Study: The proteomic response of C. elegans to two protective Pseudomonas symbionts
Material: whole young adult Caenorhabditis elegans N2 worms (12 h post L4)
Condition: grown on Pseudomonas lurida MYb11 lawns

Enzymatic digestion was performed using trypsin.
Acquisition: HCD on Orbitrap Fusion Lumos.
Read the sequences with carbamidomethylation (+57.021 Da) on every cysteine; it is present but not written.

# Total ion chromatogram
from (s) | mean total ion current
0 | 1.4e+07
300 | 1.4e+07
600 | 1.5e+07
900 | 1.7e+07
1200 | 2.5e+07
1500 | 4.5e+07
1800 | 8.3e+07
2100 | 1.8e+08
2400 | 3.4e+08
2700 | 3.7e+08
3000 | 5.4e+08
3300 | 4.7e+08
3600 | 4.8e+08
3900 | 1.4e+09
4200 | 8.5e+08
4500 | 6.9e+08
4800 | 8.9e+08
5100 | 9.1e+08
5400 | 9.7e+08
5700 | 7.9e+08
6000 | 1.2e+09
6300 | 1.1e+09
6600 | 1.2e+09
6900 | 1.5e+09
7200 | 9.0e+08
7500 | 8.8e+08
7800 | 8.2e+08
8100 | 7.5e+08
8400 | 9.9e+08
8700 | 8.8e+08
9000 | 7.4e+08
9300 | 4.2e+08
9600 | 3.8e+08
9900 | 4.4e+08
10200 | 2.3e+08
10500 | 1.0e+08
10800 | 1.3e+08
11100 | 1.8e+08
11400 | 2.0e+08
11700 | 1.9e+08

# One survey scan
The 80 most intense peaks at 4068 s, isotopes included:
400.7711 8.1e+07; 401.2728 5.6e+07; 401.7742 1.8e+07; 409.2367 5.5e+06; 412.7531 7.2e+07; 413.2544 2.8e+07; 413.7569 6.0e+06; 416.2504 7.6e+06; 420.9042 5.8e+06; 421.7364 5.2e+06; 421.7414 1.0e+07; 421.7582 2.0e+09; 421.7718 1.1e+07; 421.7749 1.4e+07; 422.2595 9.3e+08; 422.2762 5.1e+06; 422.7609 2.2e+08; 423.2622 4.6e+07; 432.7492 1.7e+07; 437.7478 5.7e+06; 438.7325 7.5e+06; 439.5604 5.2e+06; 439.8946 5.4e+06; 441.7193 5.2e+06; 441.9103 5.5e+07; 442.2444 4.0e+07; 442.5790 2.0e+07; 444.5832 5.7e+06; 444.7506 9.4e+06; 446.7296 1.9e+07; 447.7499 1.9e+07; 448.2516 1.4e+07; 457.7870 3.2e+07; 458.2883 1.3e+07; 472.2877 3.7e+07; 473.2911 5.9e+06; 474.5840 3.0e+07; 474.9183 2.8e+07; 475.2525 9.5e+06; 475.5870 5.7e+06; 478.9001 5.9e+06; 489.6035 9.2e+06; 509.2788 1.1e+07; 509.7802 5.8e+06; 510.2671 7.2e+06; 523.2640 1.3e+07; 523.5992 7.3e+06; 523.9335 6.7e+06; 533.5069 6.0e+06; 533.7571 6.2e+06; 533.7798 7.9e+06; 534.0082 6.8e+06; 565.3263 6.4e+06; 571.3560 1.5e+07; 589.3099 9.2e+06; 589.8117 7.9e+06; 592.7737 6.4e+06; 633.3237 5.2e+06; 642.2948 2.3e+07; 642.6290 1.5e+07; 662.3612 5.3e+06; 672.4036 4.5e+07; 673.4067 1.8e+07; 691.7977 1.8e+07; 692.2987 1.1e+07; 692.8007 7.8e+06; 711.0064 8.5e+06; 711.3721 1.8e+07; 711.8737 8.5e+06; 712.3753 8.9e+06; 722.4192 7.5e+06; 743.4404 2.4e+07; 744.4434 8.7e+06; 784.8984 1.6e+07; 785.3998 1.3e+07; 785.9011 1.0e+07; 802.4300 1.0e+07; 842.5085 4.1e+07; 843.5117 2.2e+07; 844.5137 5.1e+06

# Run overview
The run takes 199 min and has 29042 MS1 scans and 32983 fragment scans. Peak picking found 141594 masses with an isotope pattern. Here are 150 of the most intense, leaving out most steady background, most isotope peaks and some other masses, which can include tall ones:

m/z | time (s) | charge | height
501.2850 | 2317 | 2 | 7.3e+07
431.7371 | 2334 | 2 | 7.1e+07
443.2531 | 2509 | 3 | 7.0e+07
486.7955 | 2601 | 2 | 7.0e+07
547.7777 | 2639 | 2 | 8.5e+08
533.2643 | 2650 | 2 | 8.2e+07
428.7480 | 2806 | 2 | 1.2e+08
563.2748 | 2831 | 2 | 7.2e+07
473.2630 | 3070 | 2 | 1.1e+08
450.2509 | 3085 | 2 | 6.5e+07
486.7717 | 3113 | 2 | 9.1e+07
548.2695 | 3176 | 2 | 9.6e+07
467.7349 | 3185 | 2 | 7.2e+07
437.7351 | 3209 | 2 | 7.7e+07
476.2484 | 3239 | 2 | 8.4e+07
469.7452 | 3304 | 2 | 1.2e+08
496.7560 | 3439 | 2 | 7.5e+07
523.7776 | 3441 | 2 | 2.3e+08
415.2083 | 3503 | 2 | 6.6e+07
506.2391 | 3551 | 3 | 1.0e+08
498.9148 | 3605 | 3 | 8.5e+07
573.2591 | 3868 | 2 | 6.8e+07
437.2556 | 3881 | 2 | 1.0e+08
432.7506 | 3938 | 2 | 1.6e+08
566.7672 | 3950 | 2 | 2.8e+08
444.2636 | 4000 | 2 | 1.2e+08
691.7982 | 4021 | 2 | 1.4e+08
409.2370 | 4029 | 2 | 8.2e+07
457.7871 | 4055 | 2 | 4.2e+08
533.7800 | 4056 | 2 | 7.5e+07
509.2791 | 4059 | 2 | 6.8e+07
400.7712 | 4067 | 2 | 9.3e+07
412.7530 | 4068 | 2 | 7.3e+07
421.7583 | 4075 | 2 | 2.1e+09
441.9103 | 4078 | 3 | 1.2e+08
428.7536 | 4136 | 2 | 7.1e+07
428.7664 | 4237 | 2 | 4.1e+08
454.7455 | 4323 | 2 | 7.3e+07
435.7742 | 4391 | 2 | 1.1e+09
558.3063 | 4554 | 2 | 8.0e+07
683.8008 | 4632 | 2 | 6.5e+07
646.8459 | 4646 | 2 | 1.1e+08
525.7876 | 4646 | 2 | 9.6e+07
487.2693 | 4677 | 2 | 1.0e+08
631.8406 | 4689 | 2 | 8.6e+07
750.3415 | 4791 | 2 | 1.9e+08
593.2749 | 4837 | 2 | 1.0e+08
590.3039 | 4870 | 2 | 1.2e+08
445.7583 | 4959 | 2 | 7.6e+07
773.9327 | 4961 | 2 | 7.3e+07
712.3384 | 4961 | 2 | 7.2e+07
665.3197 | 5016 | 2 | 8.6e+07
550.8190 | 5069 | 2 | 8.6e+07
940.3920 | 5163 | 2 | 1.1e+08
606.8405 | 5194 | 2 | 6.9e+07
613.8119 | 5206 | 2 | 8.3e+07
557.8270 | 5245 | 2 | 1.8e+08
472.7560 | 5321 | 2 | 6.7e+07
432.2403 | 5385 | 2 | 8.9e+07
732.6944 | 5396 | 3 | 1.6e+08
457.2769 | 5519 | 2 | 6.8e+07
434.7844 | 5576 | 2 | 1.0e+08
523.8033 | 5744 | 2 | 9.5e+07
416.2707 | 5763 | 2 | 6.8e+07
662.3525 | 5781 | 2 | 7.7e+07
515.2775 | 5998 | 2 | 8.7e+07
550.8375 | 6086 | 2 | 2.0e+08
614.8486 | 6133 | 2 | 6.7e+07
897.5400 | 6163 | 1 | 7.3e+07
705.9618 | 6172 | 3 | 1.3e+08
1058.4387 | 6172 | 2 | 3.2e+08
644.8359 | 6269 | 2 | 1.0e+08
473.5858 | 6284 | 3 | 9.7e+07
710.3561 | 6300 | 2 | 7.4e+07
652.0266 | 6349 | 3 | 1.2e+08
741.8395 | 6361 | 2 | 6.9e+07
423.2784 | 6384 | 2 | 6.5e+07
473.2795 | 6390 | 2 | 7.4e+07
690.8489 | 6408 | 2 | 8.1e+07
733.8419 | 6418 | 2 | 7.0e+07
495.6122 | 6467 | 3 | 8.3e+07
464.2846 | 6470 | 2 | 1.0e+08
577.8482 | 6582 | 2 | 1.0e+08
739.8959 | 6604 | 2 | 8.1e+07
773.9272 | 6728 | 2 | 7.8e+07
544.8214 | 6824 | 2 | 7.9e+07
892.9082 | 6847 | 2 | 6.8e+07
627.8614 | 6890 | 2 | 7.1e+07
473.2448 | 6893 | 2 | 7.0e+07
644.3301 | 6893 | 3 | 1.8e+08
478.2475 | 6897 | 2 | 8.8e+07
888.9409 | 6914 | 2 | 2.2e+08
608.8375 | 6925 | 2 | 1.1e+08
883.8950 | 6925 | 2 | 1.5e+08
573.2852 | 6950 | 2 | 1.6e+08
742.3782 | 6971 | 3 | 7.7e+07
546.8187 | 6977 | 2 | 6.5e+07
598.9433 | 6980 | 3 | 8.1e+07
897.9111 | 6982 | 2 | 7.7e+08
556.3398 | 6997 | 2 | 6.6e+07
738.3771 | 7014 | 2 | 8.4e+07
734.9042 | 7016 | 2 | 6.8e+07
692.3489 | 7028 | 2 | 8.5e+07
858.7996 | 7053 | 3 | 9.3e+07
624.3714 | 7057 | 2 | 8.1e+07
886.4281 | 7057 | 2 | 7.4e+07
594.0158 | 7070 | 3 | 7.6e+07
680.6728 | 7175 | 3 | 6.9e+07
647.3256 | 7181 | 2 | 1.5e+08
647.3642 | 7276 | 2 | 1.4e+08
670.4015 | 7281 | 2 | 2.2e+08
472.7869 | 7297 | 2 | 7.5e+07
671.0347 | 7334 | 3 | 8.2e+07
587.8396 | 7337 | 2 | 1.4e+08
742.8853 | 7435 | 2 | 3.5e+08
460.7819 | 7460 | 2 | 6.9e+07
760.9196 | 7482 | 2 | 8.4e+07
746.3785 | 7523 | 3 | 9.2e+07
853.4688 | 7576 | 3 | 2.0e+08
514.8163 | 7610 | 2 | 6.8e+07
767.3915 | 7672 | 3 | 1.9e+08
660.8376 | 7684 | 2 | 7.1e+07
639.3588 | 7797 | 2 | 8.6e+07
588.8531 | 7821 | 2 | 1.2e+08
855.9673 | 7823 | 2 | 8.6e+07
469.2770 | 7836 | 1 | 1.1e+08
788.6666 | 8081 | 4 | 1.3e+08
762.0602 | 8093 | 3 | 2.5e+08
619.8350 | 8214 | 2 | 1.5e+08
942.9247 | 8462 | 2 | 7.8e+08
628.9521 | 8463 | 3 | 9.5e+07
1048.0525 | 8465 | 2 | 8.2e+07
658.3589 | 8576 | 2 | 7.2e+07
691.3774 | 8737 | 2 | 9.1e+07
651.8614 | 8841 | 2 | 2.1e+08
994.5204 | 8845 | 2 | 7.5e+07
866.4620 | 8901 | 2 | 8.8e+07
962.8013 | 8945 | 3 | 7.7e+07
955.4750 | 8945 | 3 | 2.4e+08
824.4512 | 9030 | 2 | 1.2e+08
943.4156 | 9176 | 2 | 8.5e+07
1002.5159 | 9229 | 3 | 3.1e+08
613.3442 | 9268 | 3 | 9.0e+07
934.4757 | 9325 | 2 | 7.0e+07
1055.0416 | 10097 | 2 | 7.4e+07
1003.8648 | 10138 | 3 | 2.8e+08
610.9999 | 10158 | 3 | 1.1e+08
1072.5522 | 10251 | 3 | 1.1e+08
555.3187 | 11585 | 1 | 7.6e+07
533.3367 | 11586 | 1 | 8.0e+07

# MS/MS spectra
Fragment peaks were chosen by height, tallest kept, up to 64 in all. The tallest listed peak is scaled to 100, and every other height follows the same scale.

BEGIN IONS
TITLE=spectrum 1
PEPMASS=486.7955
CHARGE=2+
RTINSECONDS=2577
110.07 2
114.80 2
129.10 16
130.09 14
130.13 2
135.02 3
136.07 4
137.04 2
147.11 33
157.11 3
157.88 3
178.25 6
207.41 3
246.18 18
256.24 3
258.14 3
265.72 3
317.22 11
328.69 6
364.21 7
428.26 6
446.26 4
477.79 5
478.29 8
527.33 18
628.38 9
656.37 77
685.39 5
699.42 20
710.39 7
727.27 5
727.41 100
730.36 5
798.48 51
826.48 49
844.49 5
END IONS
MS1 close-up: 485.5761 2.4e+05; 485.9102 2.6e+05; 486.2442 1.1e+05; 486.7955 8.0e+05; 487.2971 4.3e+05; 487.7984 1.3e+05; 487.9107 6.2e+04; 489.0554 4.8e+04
Peaks accounted for: 727.41 b7, 656.37 b6, 798.48 a8, 826.48 b8, 147.11 y1, 699.42 a7, 527.33 b5, 246.18 y2, 129.10 y1-H2O, 130.09 y1-NH3, 317.22 y3, 628.38 a6, 478.29 p-NH3^2+, 364.21 b7^2+, 710.39 b7-NH3, 428.26 b4, 328.69 b6^2+, 685.39 y7-H2O, 477.79 p-H2O^2+, 446.26 y4, 258.14 TGV internal
Top hit: RITGVEAVK
Assignment confidence: 99%
Runners-up: n/a
Source protein: T-complex protein 1 subunit epsilon (cct-5, P47209)

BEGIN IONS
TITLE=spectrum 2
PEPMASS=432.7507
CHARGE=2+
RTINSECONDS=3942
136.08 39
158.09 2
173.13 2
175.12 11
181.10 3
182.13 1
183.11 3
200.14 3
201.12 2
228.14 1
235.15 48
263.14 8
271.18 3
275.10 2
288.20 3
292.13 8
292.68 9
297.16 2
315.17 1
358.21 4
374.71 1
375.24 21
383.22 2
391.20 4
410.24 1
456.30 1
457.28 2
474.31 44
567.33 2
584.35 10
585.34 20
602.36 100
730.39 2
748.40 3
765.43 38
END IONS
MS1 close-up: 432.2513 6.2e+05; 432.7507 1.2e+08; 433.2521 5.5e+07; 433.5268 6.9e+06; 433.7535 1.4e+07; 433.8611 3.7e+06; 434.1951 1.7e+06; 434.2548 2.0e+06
Peaks accounted for: 602.36 y5, 235.15 a2, 474.31 y4, 136.08 Imm-Y, 765.43 y6, 375.24 y3, 585.34 y5-NH3, 175.12 y1, 584.35 y5-H2O, 292.68 y5-H2O^2+, 263.14 b2, 292.13 YQ internal, 358.21 y3-NH3, 391.20 b3, 271.18 y2-NH3, 183.11 SI-H2O internal, 748.40 y6-NH3, 288.20 y2, 200.14 QV-CO internal, 201.12 SI internal, 457.28 y4-NH3, 297.16 QVS-H2O internal, 173.13 SI-CO internal, 158.09 y1-NH3, 374.71 y6-NH3^2+, 228.14 QV internal, 315.17 QVS internal, 456.30 y4-H2O
Top hit: VYQVSIR
Assignment confidence: 99%
Runners-up: n/a
Source protein: Small ribosomal subunit protein RACK1 (rack-1, Q21215)

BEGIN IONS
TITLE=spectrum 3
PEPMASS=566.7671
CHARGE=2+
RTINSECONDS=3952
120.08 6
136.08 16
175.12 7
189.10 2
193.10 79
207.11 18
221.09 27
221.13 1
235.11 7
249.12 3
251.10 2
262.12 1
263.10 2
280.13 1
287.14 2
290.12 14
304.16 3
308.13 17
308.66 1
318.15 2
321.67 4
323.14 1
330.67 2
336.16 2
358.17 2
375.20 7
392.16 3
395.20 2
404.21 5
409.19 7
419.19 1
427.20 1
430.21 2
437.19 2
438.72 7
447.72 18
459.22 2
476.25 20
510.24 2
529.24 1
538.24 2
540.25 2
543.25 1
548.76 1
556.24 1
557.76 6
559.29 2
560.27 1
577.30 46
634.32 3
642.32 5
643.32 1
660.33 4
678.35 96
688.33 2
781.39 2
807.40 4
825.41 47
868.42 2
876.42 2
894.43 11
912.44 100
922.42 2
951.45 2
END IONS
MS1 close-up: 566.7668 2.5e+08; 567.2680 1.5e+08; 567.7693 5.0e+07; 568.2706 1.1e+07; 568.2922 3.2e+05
Peaks accounted for: 912.44 y8, 678.35 y6, 193.10 a2, 825.41 y7, 577.30 y5, 221.09 b2, 476.25 y4, 207.11 SF-CO internal, 447.72 y8-H2O^2+, 308.13 b3, 136.08 Imm-Y, 290.12 b3-H2O, 894.43 y8-H2O, 375.20 y3, 235.11 SF internal, 175.12 y1, 557.76 p-H2O^2+, 120.08 Imm-F, 404.21 y7-H2O^2+, 807.40 y7-H2O, 660.33 y6-H2O, 304.16 y2, 249.12 FT internal, 437.19 b4-H2O, 559.29 y5-H2O, 336.16 SFT internal, 318.15 SFT-H2O internal, 287.14 y2-NH3, 459.22 y4-NH3, 251.10 YS internal, 358.17 y3-NH3, 330.67 y6-H2O^2+, 538.24 b5-H2O, 280.13 a3, 221.13 FT-CO internal, 556.24 b5, 560.27 y5-NH3
Top hit: GYSFTTTAER
Assignment confidence: 99%
Runners-up: n/a
Source protein: Actin-1 (act-1, P0DM41) (or a close relative)

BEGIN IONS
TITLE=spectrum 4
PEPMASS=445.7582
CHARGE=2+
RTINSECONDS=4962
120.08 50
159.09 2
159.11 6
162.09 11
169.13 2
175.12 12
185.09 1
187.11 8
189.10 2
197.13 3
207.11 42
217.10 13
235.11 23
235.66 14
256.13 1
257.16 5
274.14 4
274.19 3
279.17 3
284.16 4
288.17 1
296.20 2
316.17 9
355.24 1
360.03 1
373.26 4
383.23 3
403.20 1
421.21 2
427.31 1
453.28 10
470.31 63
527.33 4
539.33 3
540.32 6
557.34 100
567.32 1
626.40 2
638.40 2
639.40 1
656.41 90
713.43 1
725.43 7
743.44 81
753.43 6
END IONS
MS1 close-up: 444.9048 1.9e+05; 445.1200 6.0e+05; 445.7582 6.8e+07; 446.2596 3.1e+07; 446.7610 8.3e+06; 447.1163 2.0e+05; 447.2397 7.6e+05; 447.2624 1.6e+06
Peaks accounted for: 557.34 y5, 656.41 y6, 743.44 y7, 470.31 y4, 120.08 Imm-F, 207.11 a2, 235.11 b2, 235.66 y4^2+, 217.10 b2-H2O, 175.12 y1, 453.28 y4-NH3, 316.17 b3-H2O, 187.11 SV internal, 725.43 y7-H2O, 159.11 SV-CO internal, 540.32 y5-NH3, 257.16 y2-NH3, 373.26 y3, 284.16 VSP internal, 274.14 SVS internal, 383.23 VSPV internal, 274.19 y2, 197.13 PV internal, 279.17 y5^2+, 539.33 y5-H2O, 638.40 y6-H2O, 296.20 PVV internal, 421.21 b4, 169.13 PV-CO internal, 256.13 SVS-H2O internal, 403.20 b4-H2O, 185.09 SP internal
Top hit: FSVSPVVR
Assignment confidence: 99%
Runners-up: n/a
Source protein: Elongation factor 2 (eef-2, P29691)

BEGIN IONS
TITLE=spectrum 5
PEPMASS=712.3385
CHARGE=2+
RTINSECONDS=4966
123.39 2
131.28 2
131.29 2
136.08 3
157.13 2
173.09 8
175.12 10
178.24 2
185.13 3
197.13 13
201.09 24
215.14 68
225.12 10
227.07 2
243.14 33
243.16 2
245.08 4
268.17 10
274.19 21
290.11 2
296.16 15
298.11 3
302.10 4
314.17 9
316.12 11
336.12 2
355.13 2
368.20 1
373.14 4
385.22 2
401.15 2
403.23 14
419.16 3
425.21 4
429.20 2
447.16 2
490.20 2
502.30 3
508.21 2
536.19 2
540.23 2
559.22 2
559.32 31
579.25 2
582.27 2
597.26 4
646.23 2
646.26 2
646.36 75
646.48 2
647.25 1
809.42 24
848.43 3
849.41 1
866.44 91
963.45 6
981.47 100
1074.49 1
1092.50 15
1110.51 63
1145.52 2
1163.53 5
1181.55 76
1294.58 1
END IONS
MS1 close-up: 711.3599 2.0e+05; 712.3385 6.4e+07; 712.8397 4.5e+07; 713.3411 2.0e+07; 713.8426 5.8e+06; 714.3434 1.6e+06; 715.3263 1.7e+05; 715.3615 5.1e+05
Peaks accounted for: 981.47 y9, 866.44 y8, 1181.55 y11, 646.36 y6, 215.14 a2, 1110.51 y10, 243.14 b2, 559.32 y5, 809.42 y7, 201.09 AE internal, 274.19 y2, 1092.50 y10-H2O, 296.16 b3-H2O, 403.23 y3, 316.12 AED internal, 175.12 y1, 225.12 b2-H2O, 314.17 b3, 173.09 AE-CO internal, 963.45 y9-H2O, 1163.53 y11-H2O, 597.26 b6-H2O, 425.21 b4-H2O, 373.14 AEDG internal, 302.10 EDG internal, 245.08 ED internal, 502.30 y4, 185.13 LA internal, 136.08 Imm-Y, 298.11 AED-H2O internal, 848.43 y8-H2O, 227.07 ED-H2O internal, 540.23 b5-H2O, 385.22 y3-H2O, 336.12 DGY internal, 582.27 y11-H2O^2+, 429.20 LAED internal, 157.13 LA-CO internal, 849.41 y8-NH3
Top hit: ELAEDGYSGVEVR
Assignment confidence: 99%
Runners-up: n/a
Source protein: Small ribosomal subunit protein uS3 (rps-3, P48152)

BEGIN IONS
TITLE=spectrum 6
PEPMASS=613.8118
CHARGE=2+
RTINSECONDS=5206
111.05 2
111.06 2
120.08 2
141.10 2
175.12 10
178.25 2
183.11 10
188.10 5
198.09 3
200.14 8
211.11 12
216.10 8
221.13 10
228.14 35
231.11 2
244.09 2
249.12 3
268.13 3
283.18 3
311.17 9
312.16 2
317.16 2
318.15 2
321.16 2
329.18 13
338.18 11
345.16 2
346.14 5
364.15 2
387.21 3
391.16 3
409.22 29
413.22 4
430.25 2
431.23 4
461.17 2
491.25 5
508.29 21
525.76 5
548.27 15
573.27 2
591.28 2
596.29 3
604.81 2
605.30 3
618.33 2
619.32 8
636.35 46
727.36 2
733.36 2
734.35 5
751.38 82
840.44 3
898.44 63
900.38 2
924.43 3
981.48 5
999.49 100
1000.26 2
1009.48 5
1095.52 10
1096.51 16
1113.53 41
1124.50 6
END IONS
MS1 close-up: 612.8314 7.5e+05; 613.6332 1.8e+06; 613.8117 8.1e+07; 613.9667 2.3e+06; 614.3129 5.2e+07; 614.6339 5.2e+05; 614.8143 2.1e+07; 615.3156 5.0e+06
Peaks accounted for: 999.49 y8, 751.38 y6, 898.44 y7, 636.35 y5, 1113.53 y9, 228.14 b2, 409.22 y3, 508.29 y4, 1096.51 y9-NH3, 548.27 y9-H2O^2+, 329.18 b3, 211.11 b2-NH3, 338.18 y2, 175.12 y1, 221.13 TF-CO internal, 1095.52 y9-H2O, 311.17 b3-H2O, 619.32 y5-NH3, 216.10 NT internal, 200.14 a2, 734.35 y6-NH3, 346.14 TFD-H2O internal, 981.48 y8-H2O, 491.25 y8-H2O^2+, 188.10 NT-CO internal, 249.12 TF internal, 391.16 FDQ internal, 605.30 p-NH3^2+, 198.09 NT-H2O internal, 231.11 TF-H2O internal, 604.81 p-H2O^2+, 573.27 b5-H2O, 312.16 b3-NH3, 321.16 y2-NH3, 364.15 TFD internal, 120.08 Imm-F, 733.36 y6-H2O, 591.28 b5, 244.09 DQ internal
Top hit: INTFDQVAYR
Assignment confidence: 99%
Runners-up: n/a
Source protein: Vitellogenin-6 (vit-6, P18948)

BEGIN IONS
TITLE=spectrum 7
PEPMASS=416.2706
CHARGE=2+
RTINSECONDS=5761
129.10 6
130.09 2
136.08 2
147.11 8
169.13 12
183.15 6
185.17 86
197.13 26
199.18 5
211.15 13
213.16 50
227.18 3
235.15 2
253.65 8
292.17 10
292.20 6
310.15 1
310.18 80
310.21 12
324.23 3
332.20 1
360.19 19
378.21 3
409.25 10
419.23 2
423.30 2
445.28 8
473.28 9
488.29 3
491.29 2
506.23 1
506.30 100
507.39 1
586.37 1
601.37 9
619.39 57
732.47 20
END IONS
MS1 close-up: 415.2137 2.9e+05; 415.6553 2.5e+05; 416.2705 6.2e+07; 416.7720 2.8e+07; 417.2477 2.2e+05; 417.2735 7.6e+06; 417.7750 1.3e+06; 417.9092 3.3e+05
Peaks accounted for: 506.30 y4, 185.17 a2, 310.18 y2, 619.39 y5, 213.16 b2, 197.13 PV internal, 732.47 y6, 360.19 PVY internal, 211.15 LP internal, 169.13 PV-CO internal, 310.21 LPV internal, 292.17 y2-H2O, 409.25 y3, 473.28 LPVY internal, 147.11 y1, 253.65 y4^2+, 183.15 LP-CO internal, 129.10 y1-H2O, 199.18 LL-CO internal, 324.23 LLP internal, 227.18 LL internal, 488.29 y4-H2O, 136.08 Imm-Y, 423.30 b4, 130.09 y1-NH3
Top hit: VLLPVYK
Assignment confidence: 99%
Runners-up: n/a
Source protein: Vitellogenin-3 (vit-3, Q9N4J2) (or a close relative)

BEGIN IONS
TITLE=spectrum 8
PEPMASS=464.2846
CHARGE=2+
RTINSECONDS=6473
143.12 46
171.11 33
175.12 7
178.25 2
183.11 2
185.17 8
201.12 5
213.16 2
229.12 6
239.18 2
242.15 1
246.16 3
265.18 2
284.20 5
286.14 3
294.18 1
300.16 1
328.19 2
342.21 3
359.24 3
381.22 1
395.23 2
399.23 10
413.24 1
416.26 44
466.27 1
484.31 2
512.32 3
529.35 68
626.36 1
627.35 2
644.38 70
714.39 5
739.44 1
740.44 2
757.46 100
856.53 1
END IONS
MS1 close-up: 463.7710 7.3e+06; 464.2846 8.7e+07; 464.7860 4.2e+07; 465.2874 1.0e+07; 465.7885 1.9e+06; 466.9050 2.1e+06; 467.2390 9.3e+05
Peaks accounted for: 757.46 y7, 644.38 y6, 529.35 y5, 143.12 a2, 416.26 y4, 171.11 b2, 399.23 b4, 185.17 VL-CO internal, 175.12 y1, 229.12 LD internal, 201.12 LD-CO internal, 284.20 b3, 359.24 y3, 246.16 y2, 512.32 y5-NH3, 286.14 DIG internal, 627.35 y6-NH3, 213.16 VL internal, 328.19 VLD internal, 265.18 y5^2+, 740.44 y7-NH3, 626.36 y6-H2O, 856.53 y8, 242.15 GLA internal
Top hit: AVLDIGLAR
Assignment confidence: 99%
Runners-up: n/a
Source protein: Large ribosomal subunit protein uL18 (rpl-5, P49405)

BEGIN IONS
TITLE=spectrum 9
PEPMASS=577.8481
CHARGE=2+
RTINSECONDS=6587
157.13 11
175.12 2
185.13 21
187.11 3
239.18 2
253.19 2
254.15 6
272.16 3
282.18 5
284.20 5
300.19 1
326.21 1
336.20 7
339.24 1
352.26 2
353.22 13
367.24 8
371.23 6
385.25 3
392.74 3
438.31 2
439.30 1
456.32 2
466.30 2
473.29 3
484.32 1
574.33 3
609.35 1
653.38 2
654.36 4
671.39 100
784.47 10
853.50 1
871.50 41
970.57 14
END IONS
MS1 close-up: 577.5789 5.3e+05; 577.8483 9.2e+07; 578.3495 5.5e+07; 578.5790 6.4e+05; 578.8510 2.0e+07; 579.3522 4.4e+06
Peaks accounted for: 671.39 y7, 871.50 y9, 185.13 b2, 970.57 y10, 353.22 b4-H2O, 157.13 a2, 784.47 y8, 336.20 y7^2+, 371.23 b4, 284.20 b3, 282.18 LVS-H2O internal, 654.36 y7-NH3, 473.29 y5, 187.11 VS internal, 574.33 y6, 392.74 y8^2+, 466.30 b5-H2O, 456.32 a5, 653.38 y7-H2O, 175.12 y1, 300.19 LVS internal, 484.32 b5, 853.50 y9-H2O
Top hit: ALVSLPTGAGIR
Assignment confidence: 99%
Runners-up: n/a
Source protein: Small ribosomal subunit protein eS4 (rps-4, Q9N3X2)

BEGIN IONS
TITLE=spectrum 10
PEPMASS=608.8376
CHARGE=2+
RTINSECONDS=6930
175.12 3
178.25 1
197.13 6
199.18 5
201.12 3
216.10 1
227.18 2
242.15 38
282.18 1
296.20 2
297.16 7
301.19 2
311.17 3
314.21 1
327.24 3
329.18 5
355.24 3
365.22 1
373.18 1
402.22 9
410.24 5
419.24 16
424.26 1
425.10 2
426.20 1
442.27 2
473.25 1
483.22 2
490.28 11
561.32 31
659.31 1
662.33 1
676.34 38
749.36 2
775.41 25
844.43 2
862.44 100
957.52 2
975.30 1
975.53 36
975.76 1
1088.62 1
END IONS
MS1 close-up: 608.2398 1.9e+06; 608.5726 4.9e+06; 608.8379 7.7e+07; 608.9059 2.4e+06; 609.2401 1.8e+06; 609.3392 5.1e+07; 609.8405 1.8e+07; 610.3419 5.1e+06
Peaks accounted for: 862.44 y8, 242.15 b3, 676.34 y6, 975.53 y9, 561.32 y5, 775.41 y7, 419.24 y3, 490.28 y4, 402.22 y3-NH3, 199.18 II-CO internal, 175.12 y1, 355.24 b4, 327.24 a4, 201.12 IS internal, 844.43 y8-H2O, 227.18 II internal, 442.27 b5, 296.20 IIS-H2O internal, 957.52 y9-H2O, 473.25 y4-NH3, 1088.62 y10, 314.21 IIS internal, 659.31 y6-NH3, 424.26 b5-H2O, 373.18 SVDA internal
Top hit: GAIISVDAAPFR
Assignment confidence: 99%
Runners-up: n/a
Source protein: Small ribosomal subunit protein eS8 (rps-8, P48156)

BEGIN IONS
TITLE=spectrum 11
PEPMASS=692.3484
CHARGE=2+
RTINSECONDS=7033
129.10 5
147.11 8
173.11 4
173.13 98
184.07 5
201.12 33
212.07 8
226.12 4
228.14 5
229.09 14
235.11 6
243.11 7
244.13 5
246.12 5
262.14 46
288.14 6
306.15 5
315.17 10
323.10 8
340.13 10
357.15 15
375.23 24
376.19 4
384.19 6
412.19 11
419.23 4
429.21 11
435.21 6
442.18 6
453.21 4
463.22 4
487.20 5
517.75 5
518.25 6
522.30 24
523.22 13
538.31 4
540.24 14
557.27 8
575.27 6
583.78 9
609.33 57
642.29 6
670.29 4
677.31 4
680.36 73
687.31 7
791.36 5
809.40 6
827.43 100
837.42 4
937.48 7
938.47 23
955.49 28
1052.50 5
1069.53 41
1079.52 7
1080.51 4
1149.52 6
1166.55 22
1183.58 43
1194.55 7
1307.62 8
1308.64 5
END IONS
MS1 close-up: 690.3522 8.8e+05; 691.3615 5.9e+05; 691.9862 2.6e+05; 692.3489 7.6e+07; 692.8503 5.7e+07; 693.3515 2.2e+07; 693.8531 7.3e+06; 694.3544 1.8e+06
Peaks accounted for: 827.43 y7, 173.13 a2, 680.36 y6, 609.33 y5, 262.14 y2, 1183.58 y10, 1069.53 y9, 201.12 b2, 955.49 y8, 375.23 y3, 522.30 y4, 938.47 y8-NH3, 1166.55 y10-NH3, 357.15 NNQ internal, 229.09 NN internal, 540.24 b5-NH3, 412.19 b4-NH3, 429.21 b4, 315.17 b3, 583.78 y10-NH3^2+, 147.11 y1, 557.27 b5, 243.11 NQ internal, 937.48 y8-H2O, 687.31 b6-NH3, 288.14 FAS-H2O internal, 235.11 SF internal, 244.13 y2-H2O, 228.14 LN internal, 306.15 FAS internal, 1052.50 y9-NH3, 129.10 y1-H2O, 419.23 ASFI internal, 453.21 FASF internal, 376.19 FID internal, 463.22 SFID internal
Top hit: SLNNQFASFIDK
Assignment confidence: 99%
Runners-up: n/a
Source protein: Keratin, type II cytoskeletal 1 (KRT1, P04264, Homo sapiens) (or a close relative), a common contaminant

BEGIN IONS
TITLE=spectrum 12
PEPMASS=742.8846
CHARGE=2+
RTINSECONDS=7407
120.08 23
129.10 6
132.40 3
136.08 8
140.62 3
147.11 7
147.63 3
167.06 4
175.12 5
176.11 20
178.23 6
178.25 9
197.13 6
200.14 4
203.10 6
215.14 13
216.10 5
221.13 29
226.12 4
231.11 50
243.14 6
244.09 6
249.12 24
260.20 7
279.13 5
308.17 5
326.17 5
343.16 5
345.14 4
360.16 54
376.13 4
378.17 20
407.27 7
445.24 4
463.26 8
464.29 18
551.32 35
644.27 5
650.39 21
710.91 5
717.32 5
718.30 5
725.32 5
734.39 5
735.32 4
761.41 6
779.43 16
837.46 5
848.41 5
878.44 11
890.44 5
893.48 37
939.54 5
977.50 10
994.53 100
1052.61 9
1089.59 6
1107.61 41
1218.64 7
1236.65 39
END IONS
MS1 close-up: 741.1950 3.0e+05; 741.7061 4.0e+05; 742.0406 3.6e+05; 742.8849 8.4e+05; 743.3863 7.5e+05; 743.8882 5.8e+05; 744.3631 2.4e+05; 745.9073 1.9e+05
Peaks accounted for: 994.53 y9, 360.16 b3-H2O, 231.11 b2-H2O, 1107.61 y10, 1236.65 y11, 893.48 y8, 551.32 y5, 221.13 a2, 249.12 b2, 120.08 Imm-F, 650.39 y6, 378.17 b3, 464.29 y4, 779.43 y7, 215.14 IT internal, 977.50 y9-NH3, 260.20 y2, 147.11 y1, 407.27 y3, 1218.64 y11-H2O, 1089.59 y10-H2O, 244.09 NE internal, 129.10 y1-H2O, 197.13 IT-H2O internal, 243.14 EI internal, 761.41 y7-H2O, 216.10 TN internal, 343.16 NEV internal, 345.14 TNE internal
Top hit: FTEITNEVSGFIK
Assignment confidence: 99%
Runners-up: n/a
Source protein: Elongation factor 1-alpha (eef-1A.1, P53013)

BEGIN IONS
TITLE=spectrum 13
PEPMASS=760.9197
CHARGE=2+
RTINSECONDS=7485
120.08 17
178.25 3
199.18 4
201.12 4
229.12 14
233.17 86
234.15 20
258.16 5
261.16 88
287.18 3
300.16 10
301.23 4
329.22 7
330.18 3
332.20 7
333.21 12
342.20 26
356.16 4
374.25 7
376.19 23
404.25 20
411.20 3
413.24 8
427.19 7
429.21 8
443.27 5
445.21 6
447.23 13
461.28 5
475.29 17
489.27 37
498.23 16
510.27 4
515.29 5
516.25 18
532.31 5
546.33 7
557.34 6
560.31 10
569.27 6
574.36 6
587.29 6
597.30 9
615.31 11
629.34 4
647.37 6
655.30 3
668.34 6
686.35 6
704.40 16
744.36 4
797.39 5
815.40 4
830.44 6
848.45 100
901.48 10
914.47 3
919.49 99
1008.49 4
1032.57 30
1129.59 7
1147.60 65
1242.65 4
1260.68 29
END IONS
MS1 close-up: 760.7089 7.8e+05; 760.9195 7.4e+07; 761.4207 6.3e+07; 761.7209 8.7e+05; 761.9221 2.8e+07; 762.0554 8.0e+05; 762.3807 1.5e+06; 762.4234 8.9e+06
Peaks accounted for: 848.45 y10, 919.49 y11, 261.16 b2, 233.17 a2, 1147.60 y13, 489.27 b4, 1032.57 y12, 1260.68 y14, 342.20 LID internal, 234.15 y2, 404.25 y4, 120.08 Imm-F, 475.29 y5, 704.40 y8, 229.12 ID internal, 333.21 y3, 300.16 DLA internal, 901.48 y11-H2O, 413.24 IDLA internal, 1129.59 y13-H2O, 374.25 b3, 546.33 y6, 830.44 y10-H2O, 647.37 y7, 461.28 a4, 201.12 ID-CO internal
Top hit: FLIDLASGGTAAAVSK
Assignment confidence: 99%
Runners-up: n/a
Source protein: ADP/ATP translocase (ant-1.1, O45865)

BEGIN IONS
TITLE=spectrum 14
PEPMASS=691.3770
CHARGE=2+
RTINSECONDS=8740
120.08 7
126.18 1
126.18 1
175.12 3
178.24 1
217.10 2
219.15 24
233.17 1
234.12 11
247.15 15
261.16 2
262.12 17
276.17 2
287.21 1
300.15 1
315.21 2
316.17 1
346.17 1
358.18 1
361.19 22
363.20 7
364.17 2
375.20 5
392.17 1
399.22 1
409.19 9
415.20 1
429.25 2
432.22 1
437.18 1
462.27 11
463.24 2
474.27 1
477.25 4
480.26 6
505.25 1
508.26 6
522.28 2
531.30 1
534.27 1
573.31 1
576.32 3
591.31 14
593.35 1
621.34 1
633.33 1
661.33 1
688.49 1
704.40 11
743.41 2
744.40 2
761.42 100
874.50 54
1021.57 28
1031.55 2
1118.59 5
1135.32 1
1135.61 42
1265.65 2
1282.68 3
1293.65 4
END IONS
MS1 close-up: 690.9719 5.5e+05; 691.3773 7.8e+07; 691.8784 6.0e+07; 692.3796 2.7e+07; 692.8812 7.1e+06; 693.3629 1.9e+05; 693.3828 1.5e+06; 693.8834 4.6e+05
Peaks accounted for: 761.42 y7, 874.50 y8, 1135.61 y10, 1021.57 y9, 219.15 a2, 361.19 b3, 262.12 FN internal, 247.15 b2, 591.31 y5, 234.12 FN-CO internal, 704.40 y6, 462.27 y4, 409.19 FNF internal, 363.20 y3, 120.08 Imm-F, 480.26 a4, 508.26 b4, 375.20 NFL internal, 1118.59 y10-NH3, 1282.68 y11, 175.12 y1, 743.41 y7-H2O, 1265.65 y11-NH3, 276.17 y2, 522.28 FNFL internal, 744.40 y7-NH3, 261.16 FL internal, 346.17 y3-NH3, 300.15 GLE internal, 399.22 GLEV internal, 432.22 NFLG internal, 661.33 b6-NH3, 633.33 y11-NH3^2+, 621.34 b5, 593.35 a5, 233.17 FL-CO internal, 573.31 y5-H2O
Top hit: VFNFLGLEVSTR
Assignment confidence: 99%
Runners-up: n/a
Source protein: Vitellogenin-2 (vit-2, P05690) (or a close relative)

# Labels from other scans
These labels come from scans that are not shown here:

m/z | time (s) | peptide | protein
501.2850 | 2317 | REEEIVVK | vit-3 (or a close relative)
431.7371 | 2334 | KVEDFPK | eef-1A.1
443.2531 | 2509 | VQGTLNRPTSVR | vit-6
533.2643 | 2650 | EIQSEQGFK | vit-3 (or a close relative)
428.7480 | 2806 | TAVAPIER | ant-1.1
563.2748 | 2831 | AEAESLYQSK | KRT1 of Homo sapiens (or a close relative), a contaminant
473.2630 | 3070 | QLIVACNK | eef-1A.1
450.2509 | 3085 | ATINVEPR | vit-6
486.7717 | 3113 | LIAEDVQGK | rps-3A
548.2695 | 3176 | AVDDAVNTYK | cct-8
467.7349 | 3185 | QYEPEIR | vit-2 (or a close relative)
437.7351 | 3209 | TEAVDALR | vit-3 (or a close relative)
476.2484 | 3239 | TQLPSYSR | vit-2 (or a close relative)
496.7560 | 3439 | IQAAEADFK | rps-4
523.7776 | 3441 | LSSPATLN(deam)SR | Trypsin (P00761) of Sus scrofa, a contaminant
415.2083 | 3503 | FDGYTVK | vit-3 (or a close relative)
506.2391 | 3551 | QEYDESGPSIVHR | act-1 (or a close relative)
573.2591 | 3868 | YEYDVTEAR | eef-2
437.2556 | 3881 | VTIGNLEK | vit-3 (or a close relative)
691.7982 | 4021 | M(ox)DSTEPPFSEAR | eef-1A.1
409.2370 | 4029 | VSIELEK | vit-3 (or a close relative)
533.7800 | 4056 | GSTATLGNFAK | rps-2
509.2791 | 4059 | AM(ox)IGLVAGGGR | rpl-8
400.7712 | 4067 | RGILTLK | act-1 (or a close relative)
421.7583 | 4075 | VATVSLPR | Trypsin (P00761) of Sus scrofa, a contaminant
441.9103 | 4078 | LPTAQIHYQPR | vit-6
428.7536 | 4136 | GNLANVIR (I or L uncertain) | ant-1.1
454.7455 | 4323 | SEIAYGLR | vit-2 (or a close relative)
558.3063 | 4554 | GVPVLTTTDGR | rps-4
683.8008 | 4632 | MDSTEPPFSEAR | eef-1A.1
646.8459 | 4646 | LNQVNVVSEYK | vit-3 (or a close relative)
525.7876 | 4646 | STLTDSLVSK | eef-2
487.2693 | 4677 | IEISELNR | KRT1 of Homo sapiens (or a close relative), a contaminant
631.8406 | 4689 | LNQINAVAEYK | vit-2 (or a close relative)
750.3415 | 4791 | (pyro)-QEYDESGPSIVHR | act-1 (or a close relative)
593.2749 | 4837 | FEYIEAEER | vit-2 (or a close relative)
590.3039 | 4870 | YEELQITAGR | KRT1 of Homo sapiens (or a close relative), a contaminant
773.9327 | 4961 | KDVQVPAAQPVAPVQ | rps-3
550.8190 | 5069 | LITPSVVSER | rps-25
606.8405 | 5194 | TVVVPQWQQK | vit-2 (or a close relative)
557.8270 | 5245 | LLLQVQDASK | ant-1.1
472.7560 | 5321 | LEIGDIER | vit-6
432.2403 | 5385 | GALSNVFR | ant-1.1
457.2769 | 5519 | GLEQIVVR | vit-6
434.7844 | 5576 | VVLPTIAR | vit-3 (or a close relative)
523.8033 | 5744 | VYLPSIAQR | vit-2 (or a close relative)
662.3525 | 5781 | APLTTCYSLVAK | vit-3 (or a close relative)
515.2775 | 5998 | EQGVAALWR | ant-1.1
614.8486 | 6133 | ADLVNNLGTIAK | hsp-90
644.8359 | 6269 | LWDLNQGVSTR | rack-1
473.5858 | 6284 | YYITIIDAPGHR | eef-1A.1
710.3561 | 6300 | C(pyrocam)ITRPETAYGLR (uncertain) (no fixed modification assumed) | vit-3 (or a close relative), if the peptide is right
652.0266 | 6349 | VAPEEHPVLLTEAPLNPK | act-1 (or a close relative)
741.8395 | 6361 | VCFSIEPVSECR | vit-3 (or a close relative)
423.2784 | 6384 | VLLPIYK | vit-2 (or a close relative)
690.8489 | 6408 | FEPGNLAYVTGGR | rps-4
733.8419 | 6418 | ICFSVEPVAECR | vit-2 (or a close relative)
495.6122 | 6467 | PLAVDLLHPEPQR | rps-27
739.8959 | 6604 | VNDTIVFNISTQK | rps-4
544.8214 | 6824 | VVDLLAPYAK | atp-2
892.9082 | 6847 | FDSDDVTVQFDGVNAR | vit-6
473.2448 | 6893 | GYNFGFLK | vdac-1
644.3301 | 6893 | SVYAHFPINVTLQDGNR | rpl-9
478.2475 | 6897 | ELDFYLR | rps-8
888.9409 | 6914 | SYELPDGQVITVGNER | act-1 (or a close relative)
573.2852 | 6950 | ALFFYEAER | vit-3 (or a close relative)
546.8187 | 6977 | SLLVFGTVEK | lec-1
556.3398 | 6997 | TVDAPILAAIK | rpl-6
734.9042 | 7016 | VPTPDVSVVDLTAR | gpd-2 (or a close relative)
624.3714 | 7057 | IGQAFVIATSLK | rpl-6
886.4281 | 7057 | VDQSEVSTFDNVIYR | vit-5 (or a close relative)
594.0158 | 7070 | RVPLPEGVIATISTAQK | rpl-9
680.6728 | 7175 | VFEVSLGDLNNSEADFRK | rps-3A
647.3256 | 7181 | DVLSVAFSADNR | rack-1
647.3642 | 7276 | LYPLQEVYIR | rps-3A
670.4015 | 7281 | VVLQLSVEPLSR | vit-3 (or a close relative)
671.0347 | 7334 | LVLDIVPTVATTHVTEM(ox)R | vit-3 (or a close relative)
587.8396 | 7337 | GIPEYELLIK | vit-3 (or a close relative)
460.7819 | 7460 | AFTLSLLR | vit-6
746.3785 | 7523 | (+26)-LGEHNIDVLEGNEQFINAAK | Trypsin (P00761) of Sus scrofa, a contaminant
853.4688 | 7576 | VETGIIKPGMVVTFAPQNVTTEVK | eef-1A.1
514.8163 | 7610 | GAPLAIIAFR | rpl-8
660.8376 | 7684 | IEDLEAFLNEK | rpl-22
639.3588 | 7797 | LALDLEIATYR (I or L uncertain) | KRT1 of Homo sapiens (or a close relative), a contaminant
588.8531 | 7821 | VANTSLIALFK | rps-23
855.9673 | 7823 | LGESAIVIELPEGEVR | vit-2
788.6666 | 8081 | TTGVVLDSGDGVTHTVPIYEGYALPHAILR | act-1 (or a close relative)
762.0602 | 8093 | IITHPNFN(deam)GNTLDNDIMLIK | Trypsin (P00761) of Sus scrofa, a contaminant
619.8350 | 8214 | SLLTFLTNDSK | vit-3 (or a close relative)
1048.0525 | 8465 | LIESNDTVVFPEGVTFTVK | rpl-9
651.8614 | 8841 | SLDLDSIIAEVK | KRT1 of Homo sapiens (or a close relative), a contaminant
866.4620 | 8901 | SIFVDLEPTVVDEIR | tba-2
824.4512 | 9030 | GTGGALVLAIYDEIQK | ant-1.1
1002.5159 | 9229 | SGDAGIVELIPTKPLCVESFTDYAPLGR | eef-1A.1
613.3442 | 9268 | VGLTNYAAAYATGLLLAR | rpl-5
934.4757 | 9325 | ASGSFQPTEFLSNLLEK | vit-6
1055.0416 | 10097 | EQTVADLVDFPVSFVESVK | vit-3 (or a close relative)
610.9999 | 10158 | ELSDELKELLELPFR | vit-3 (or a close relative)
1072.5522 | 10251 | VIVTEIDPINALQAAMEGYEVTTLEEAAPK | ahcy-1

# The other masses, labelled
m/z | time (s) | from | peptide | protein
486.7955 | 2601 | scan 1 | RITGVEAVK | cct-5
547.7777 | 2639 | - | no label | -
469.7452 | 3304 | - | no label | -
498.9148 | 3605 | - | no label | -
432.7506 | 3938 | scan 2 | VYQVSIR | rack-1
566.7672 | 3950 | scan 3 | GYSFTTTAER | act-1 (or a close relative)
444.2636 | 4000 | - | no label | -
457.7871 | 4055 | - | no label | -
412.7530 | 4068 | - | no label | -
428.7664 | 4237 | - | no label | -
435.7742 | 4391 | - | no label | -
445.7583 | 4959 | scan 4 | FSVSPVVR | eef-2
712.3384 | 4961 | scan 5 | ELAEDGYSGVEVR | rps-3
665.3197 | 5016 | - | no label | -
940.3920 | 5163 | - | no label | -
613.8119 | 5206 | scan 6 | INTFDQVAYR | vit-6
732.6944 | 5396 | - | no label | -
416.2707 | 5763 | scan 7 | VLLPVYK | vit-3 (or a close relative)
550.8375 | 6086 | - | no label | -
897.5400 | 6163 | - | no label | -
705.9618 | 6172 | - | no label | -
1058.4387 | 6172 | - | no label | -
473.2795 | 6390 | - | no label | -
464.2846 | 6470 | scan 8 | AVLDIGLAR | rpl-5
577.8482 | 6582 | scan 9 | ALVSLPTGAGIR | rps-4
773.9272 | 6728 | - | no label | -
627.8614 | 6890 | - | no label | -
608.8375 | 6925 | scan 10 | GAIISVDAAPFR | rps-8
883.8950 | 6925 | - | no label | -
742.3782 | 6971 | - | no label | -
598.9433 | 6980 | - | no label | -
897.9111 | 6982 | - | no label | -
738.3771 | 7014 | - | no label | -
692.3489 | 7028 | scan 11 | SLNNQFASFIDK | KRT1 of Homo sapiens (or a close relative), a contaminant
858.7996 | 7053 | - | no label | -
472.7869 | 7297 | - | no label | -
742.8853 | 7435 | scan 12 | FTEITNEVSGFIK | eef-1A.1
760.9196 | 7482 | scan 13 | FLIDLASGGTAAAVSK | ant-1.1
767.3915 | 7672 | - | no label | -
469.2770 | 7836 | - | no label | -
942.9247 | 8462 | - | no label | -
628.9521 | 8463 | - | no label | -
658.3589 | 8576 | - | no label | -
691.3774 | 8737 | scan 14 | VFNFLGLEVSTR | vit-2 (or a close relative)
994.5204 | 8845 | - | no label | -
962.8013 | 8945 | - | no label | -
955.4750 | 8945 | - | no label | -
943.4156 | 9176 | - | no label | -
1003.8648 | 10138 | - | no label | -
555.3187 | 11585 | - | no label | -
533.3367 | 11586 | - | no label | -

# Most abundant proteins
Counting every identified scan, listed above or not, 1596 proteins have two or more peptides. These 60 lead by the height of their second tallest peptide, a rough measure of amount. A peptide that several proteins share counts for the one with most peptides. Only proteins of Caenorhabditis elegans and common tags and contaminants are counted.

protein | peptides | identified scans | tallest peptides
Trypsin (P00761, Sus scrofa), a common contaminant | 13 | 55 | 2.1e+09 9.3e+08 7.3e+08
Elongation factor 1-alpha (eef-1A.1, P53013) | 30 | 117 | 5.8e+08 5.2e+08 3.5e+08
Actin-1 (act-1, P0DM41) | 37 | 119 | 2.8e+08 2.3e+08 2.2e+08
Vitellogenin-3 (vit-3, Q9N4J2) | 133 | 325 | 2.2e+08 1.6e+08 1.5e+08
Small ribosomal subunit protein RACK1 (rack-1, Q21215) | 29 | 80 | 1.6e+08 1.5e+08 1.0e+08
Keratin, type II cytoskeletal 1 (KRT1, P04264, Homo sapiens), a common contaminant | 44 | 112 | 2.1e+08 1.2e+08 1.0e+08
ADP/ATP translocase (ant-1.1, O45865) | 26 | 78 | 1.8e+08 1.2e+08 1.2e+08
Adenosylhomocysteinase (ahcy-1, P27604) | 30 | 74 | 1.1e+08 1.0e+08 6.4e+07
Large ribosomal subunit protein uL6 (rpl-9, Q95Y90) | 11 | 37 | 1.8e+08 1.0e+08 8.2e+07
Vitellogenin-2 (vit-2, P05690) | 120 | 297 | 1.0e+08 9.5e+07 9.1e+07
Elongation factor 2 (eef-2, P29691) | 53 | 128 | 9.6e+07 9.4e+07 7.6e+07
Small ribosomal subunit protein eS1 (rps-3A, P48154) | 21 | 48 | 1.4e+08 9.1e+07 6.9e+07
Large ribosomal subunit protein uL18 (rpl-5, P49405) | 16 | 50 | 1.0e+08 9.0e+07 6.2e+07
Small ribosomal subunit protein eS8 (rps-8, P48156) | 11 | 39 | 1.1e+08 8.8e+07 4.5e+07
Vitellogenin-6 (vit-6, P18948) | 110 | 261 | 1.2e+08 8.3e+07 7.0e+07
Small ribosomal subunit protein eS4 (rps-4, Q9N3X2) | 19 | 35 | 1.0e+08 8.1e+07 8.1e+07
Small ribosomal subunit protein uS3 (rps-3, P48152) | 20 | 47 | 7.3e+07 7.2e+07 5.5e+07
Large ribosomal subunit protein uL2 (rpl-8, Q9XVF7) | 11 | 22 | 6.8e+07 6.8e+07 3.8e+07
Heat shock protein 90 (hsp-90, Q18688) | 58 | 107 | 9.7e+07 6.7e+07 6.3e+07
Large ribosomal subunit protein eL6 (rpl-6, P47991) | 13 | 25 | 8.1e+07 6.6e+07 3.5e+07
Heat shock protein hsp-1 (hsp-1, P09446) | 34 | 82 | 8.2e+07 6.3e+07 6.2e+07
Vitellogenin-5 (vit-5, P06125) | 27 | 56 | 7.4e+07 6.2e+07 5.1e+07
Tubulin alpha-2 chain (tba-2, P34690) | 24 | 52 | 8.8e+07 6.2e+07 4.3e+07
ATP synthase subunit beta, mitochondrial (atp-2, P46561) | 33 | 97 | 7.9e+07 5.7e+07 5.6e+07
Glyceraldehyde-3-phosphate dehydrogenase 2 (gpd-2, P17329) | 16 | 36 | 6.8e+07 5.7e+07 4.2e+07
ATP synthase subunit alpha, mitochondrial (atp-1, Q9XXK1) | 29 | 48 | 5.7e+07 5.4e+07 5.0e+07
Large ribosomal subunit protein uL3 (rpl-3, P50880) | 21 | 42 | 6.2e+07 5.4e+07 3.3e+07
Keratin, type I cytoskeletal 9 (KRT9, P35527, Homo sapiens), a common contaminant | 37 | 74 | 5.3e+07 5.1e+07 3.5e+07
Large ribosomal subunit protein eL22 (rpl-22, P52819) | 7 | 13 | 7.1e+07 5.1e+07 2.6e+07
Large ribosomal subunit protein uL4 (rpl-4, O02056) | 26 | 46 | 5.6e+07 4.8e+07 3.7e+07
Probable voltage-dependent anion-selective channel (vdac-1, Q21752) | 17 | 43 | 7.0e+07 4.8e+07 3.9e+07
32 kDa beta-galactoside-binding lectin (lec-1, P36573) | 18 | 34 | 6.5e+07 4.6e+07 3.1e+07
Aspartic protease 1 (asp-1, G5EEI4) | 15 | 43 | 5.0e+07 4.4e+07 3.6e+07
Paramyosin (unc-15, P10567) | 58 | 105 | 4.7e+07 4.3e+07 3.8e+07
Small ribosomal subunit protein uS5 (rps-2, P51403) | 16 | 24 | 7.5e+07 4.3e+07 2.7e+07
Large ribosomal subunit protein uL1 (rpl-10a, Q9N4I4) | 8 | 12 | 4.9e+07 4.3e+07 3.9e+07
Small ribosomal subunit protein uS9 (rps-16, Q22054) | 9 | 17 | 5.6e+07 4.2e+07 2.4e+07
5C820 (pud-3, G5EEV5) | 10 | 24 | 5.1e+07 4.1e+07 2.6e+07
Small ribosomal subunit protein eS7 (rps-7, Q23312) | 12 | 16 | 5.5e+07 4.1e+07 3.6e+07
Small ribosomal subunit protein uS11 (rps-14, P48150) | 9 | 15 | 4.3e+07 4.0e+07 3.4e+07
Probable arginine kinase F46H5.3 (F46H5.3, Q10454) | 19 | 34 | 3.9e+07 3.9e+07 2.5e+07
Small ribosomal subunit protein uS2 (rps-0, P46769) | 18 | 33 | 3.9e+07 3.8e+07 3.3e+07
Large ribosomal subunit protein eL8 (rpl-7A, Q966C6) | 14 | 26 | 4.2e+07 3.8e+07 2.8e+07
Large ribosomal subunit protein eL13 (rpl-13, P91128) | 6 | 11 | 3.9e+07 3.8e+07 7.5e+06
Large ribosomal subunit protein eL18 (rpl-18, O45946) | 7 | 14 | 3.3e+07 3.3e+07 2.4e+07
Small ribosomal subunit protein eS24 (rps-24, Q1XFY9) | 4 | 14 | 4.8e+07 3.3e+07 9.4e+06
Keratin, type I cytoskeletal 10 (KRT10, P13645, Homo sapiens), a common contaminant | 30 | 56 | 4.5e+07 3.2e+07 3.0e+07
Myosin-4 (unc-54, P02566) | 112 | 191 | 3.2e+07 3.1e+07 2.9e+07
Large ribosomal subunit protein uL16 (rpl-10L, Q09533) | 13 | 22 | 4.0e+07 3.0e+07 2.3e+07
Large ribosomal subunit protein eL19 (rpl-19, O02639) | 9 | 18 | 3.2e+07 3.0e+07 2.8e+07
Small ribosomal subunit protein uS12 (rps-23, Q19877) | 6 | 13 | 1.2e+08 3.0e+07 1.4e+07
Keratin, type II cytoskeletal 2 epidermal (KRT2, P35908, Homo sapiens), a common contaminant | 27 | 32 | 3.9e+07 2.9e+07 2.4e+07
CSD domain-containing protein (cey-2, P91306) | 14 | 20 | 3.2e+07 2.9e+07 2.0e+07
Peroxiredoxin prdx-2 (prdx-2, A0A0K3AUJ9) | 11 | 20 | 3.0e+07 2.9e+07 2.0e+07
Calreticulin (crt-1, P27798) | 16 | 22 | 2.9e+07 2.8e+07 2.2e+07
Phosphate carrier protein, mitochondrial (F01G4.6, P40614) | 19 | 33 | 4.3e+07 2.7e+07 2.3e+07
Small ribosomal subunit protein eS6 (rps-6, Q9NEN6) | 11 | 27 | 6.3e+07 2.7e+07 2.7e+07
Large ribosomal subunit protein uL5A (rpl-11.1, Q94300) | 7 | 14 | 4.6e+07 2.7e+07 1.0e+07
Large ribosomal subunit protein uL11 (rpl-12, P61866) | 5 | 11 | 3.6e+07 2.6e+07 1.3e+07
Vitellogenin-1 (vit-1, P55155) | 38 | 67 | 3.5e+07 2.5e+07 2.0e+07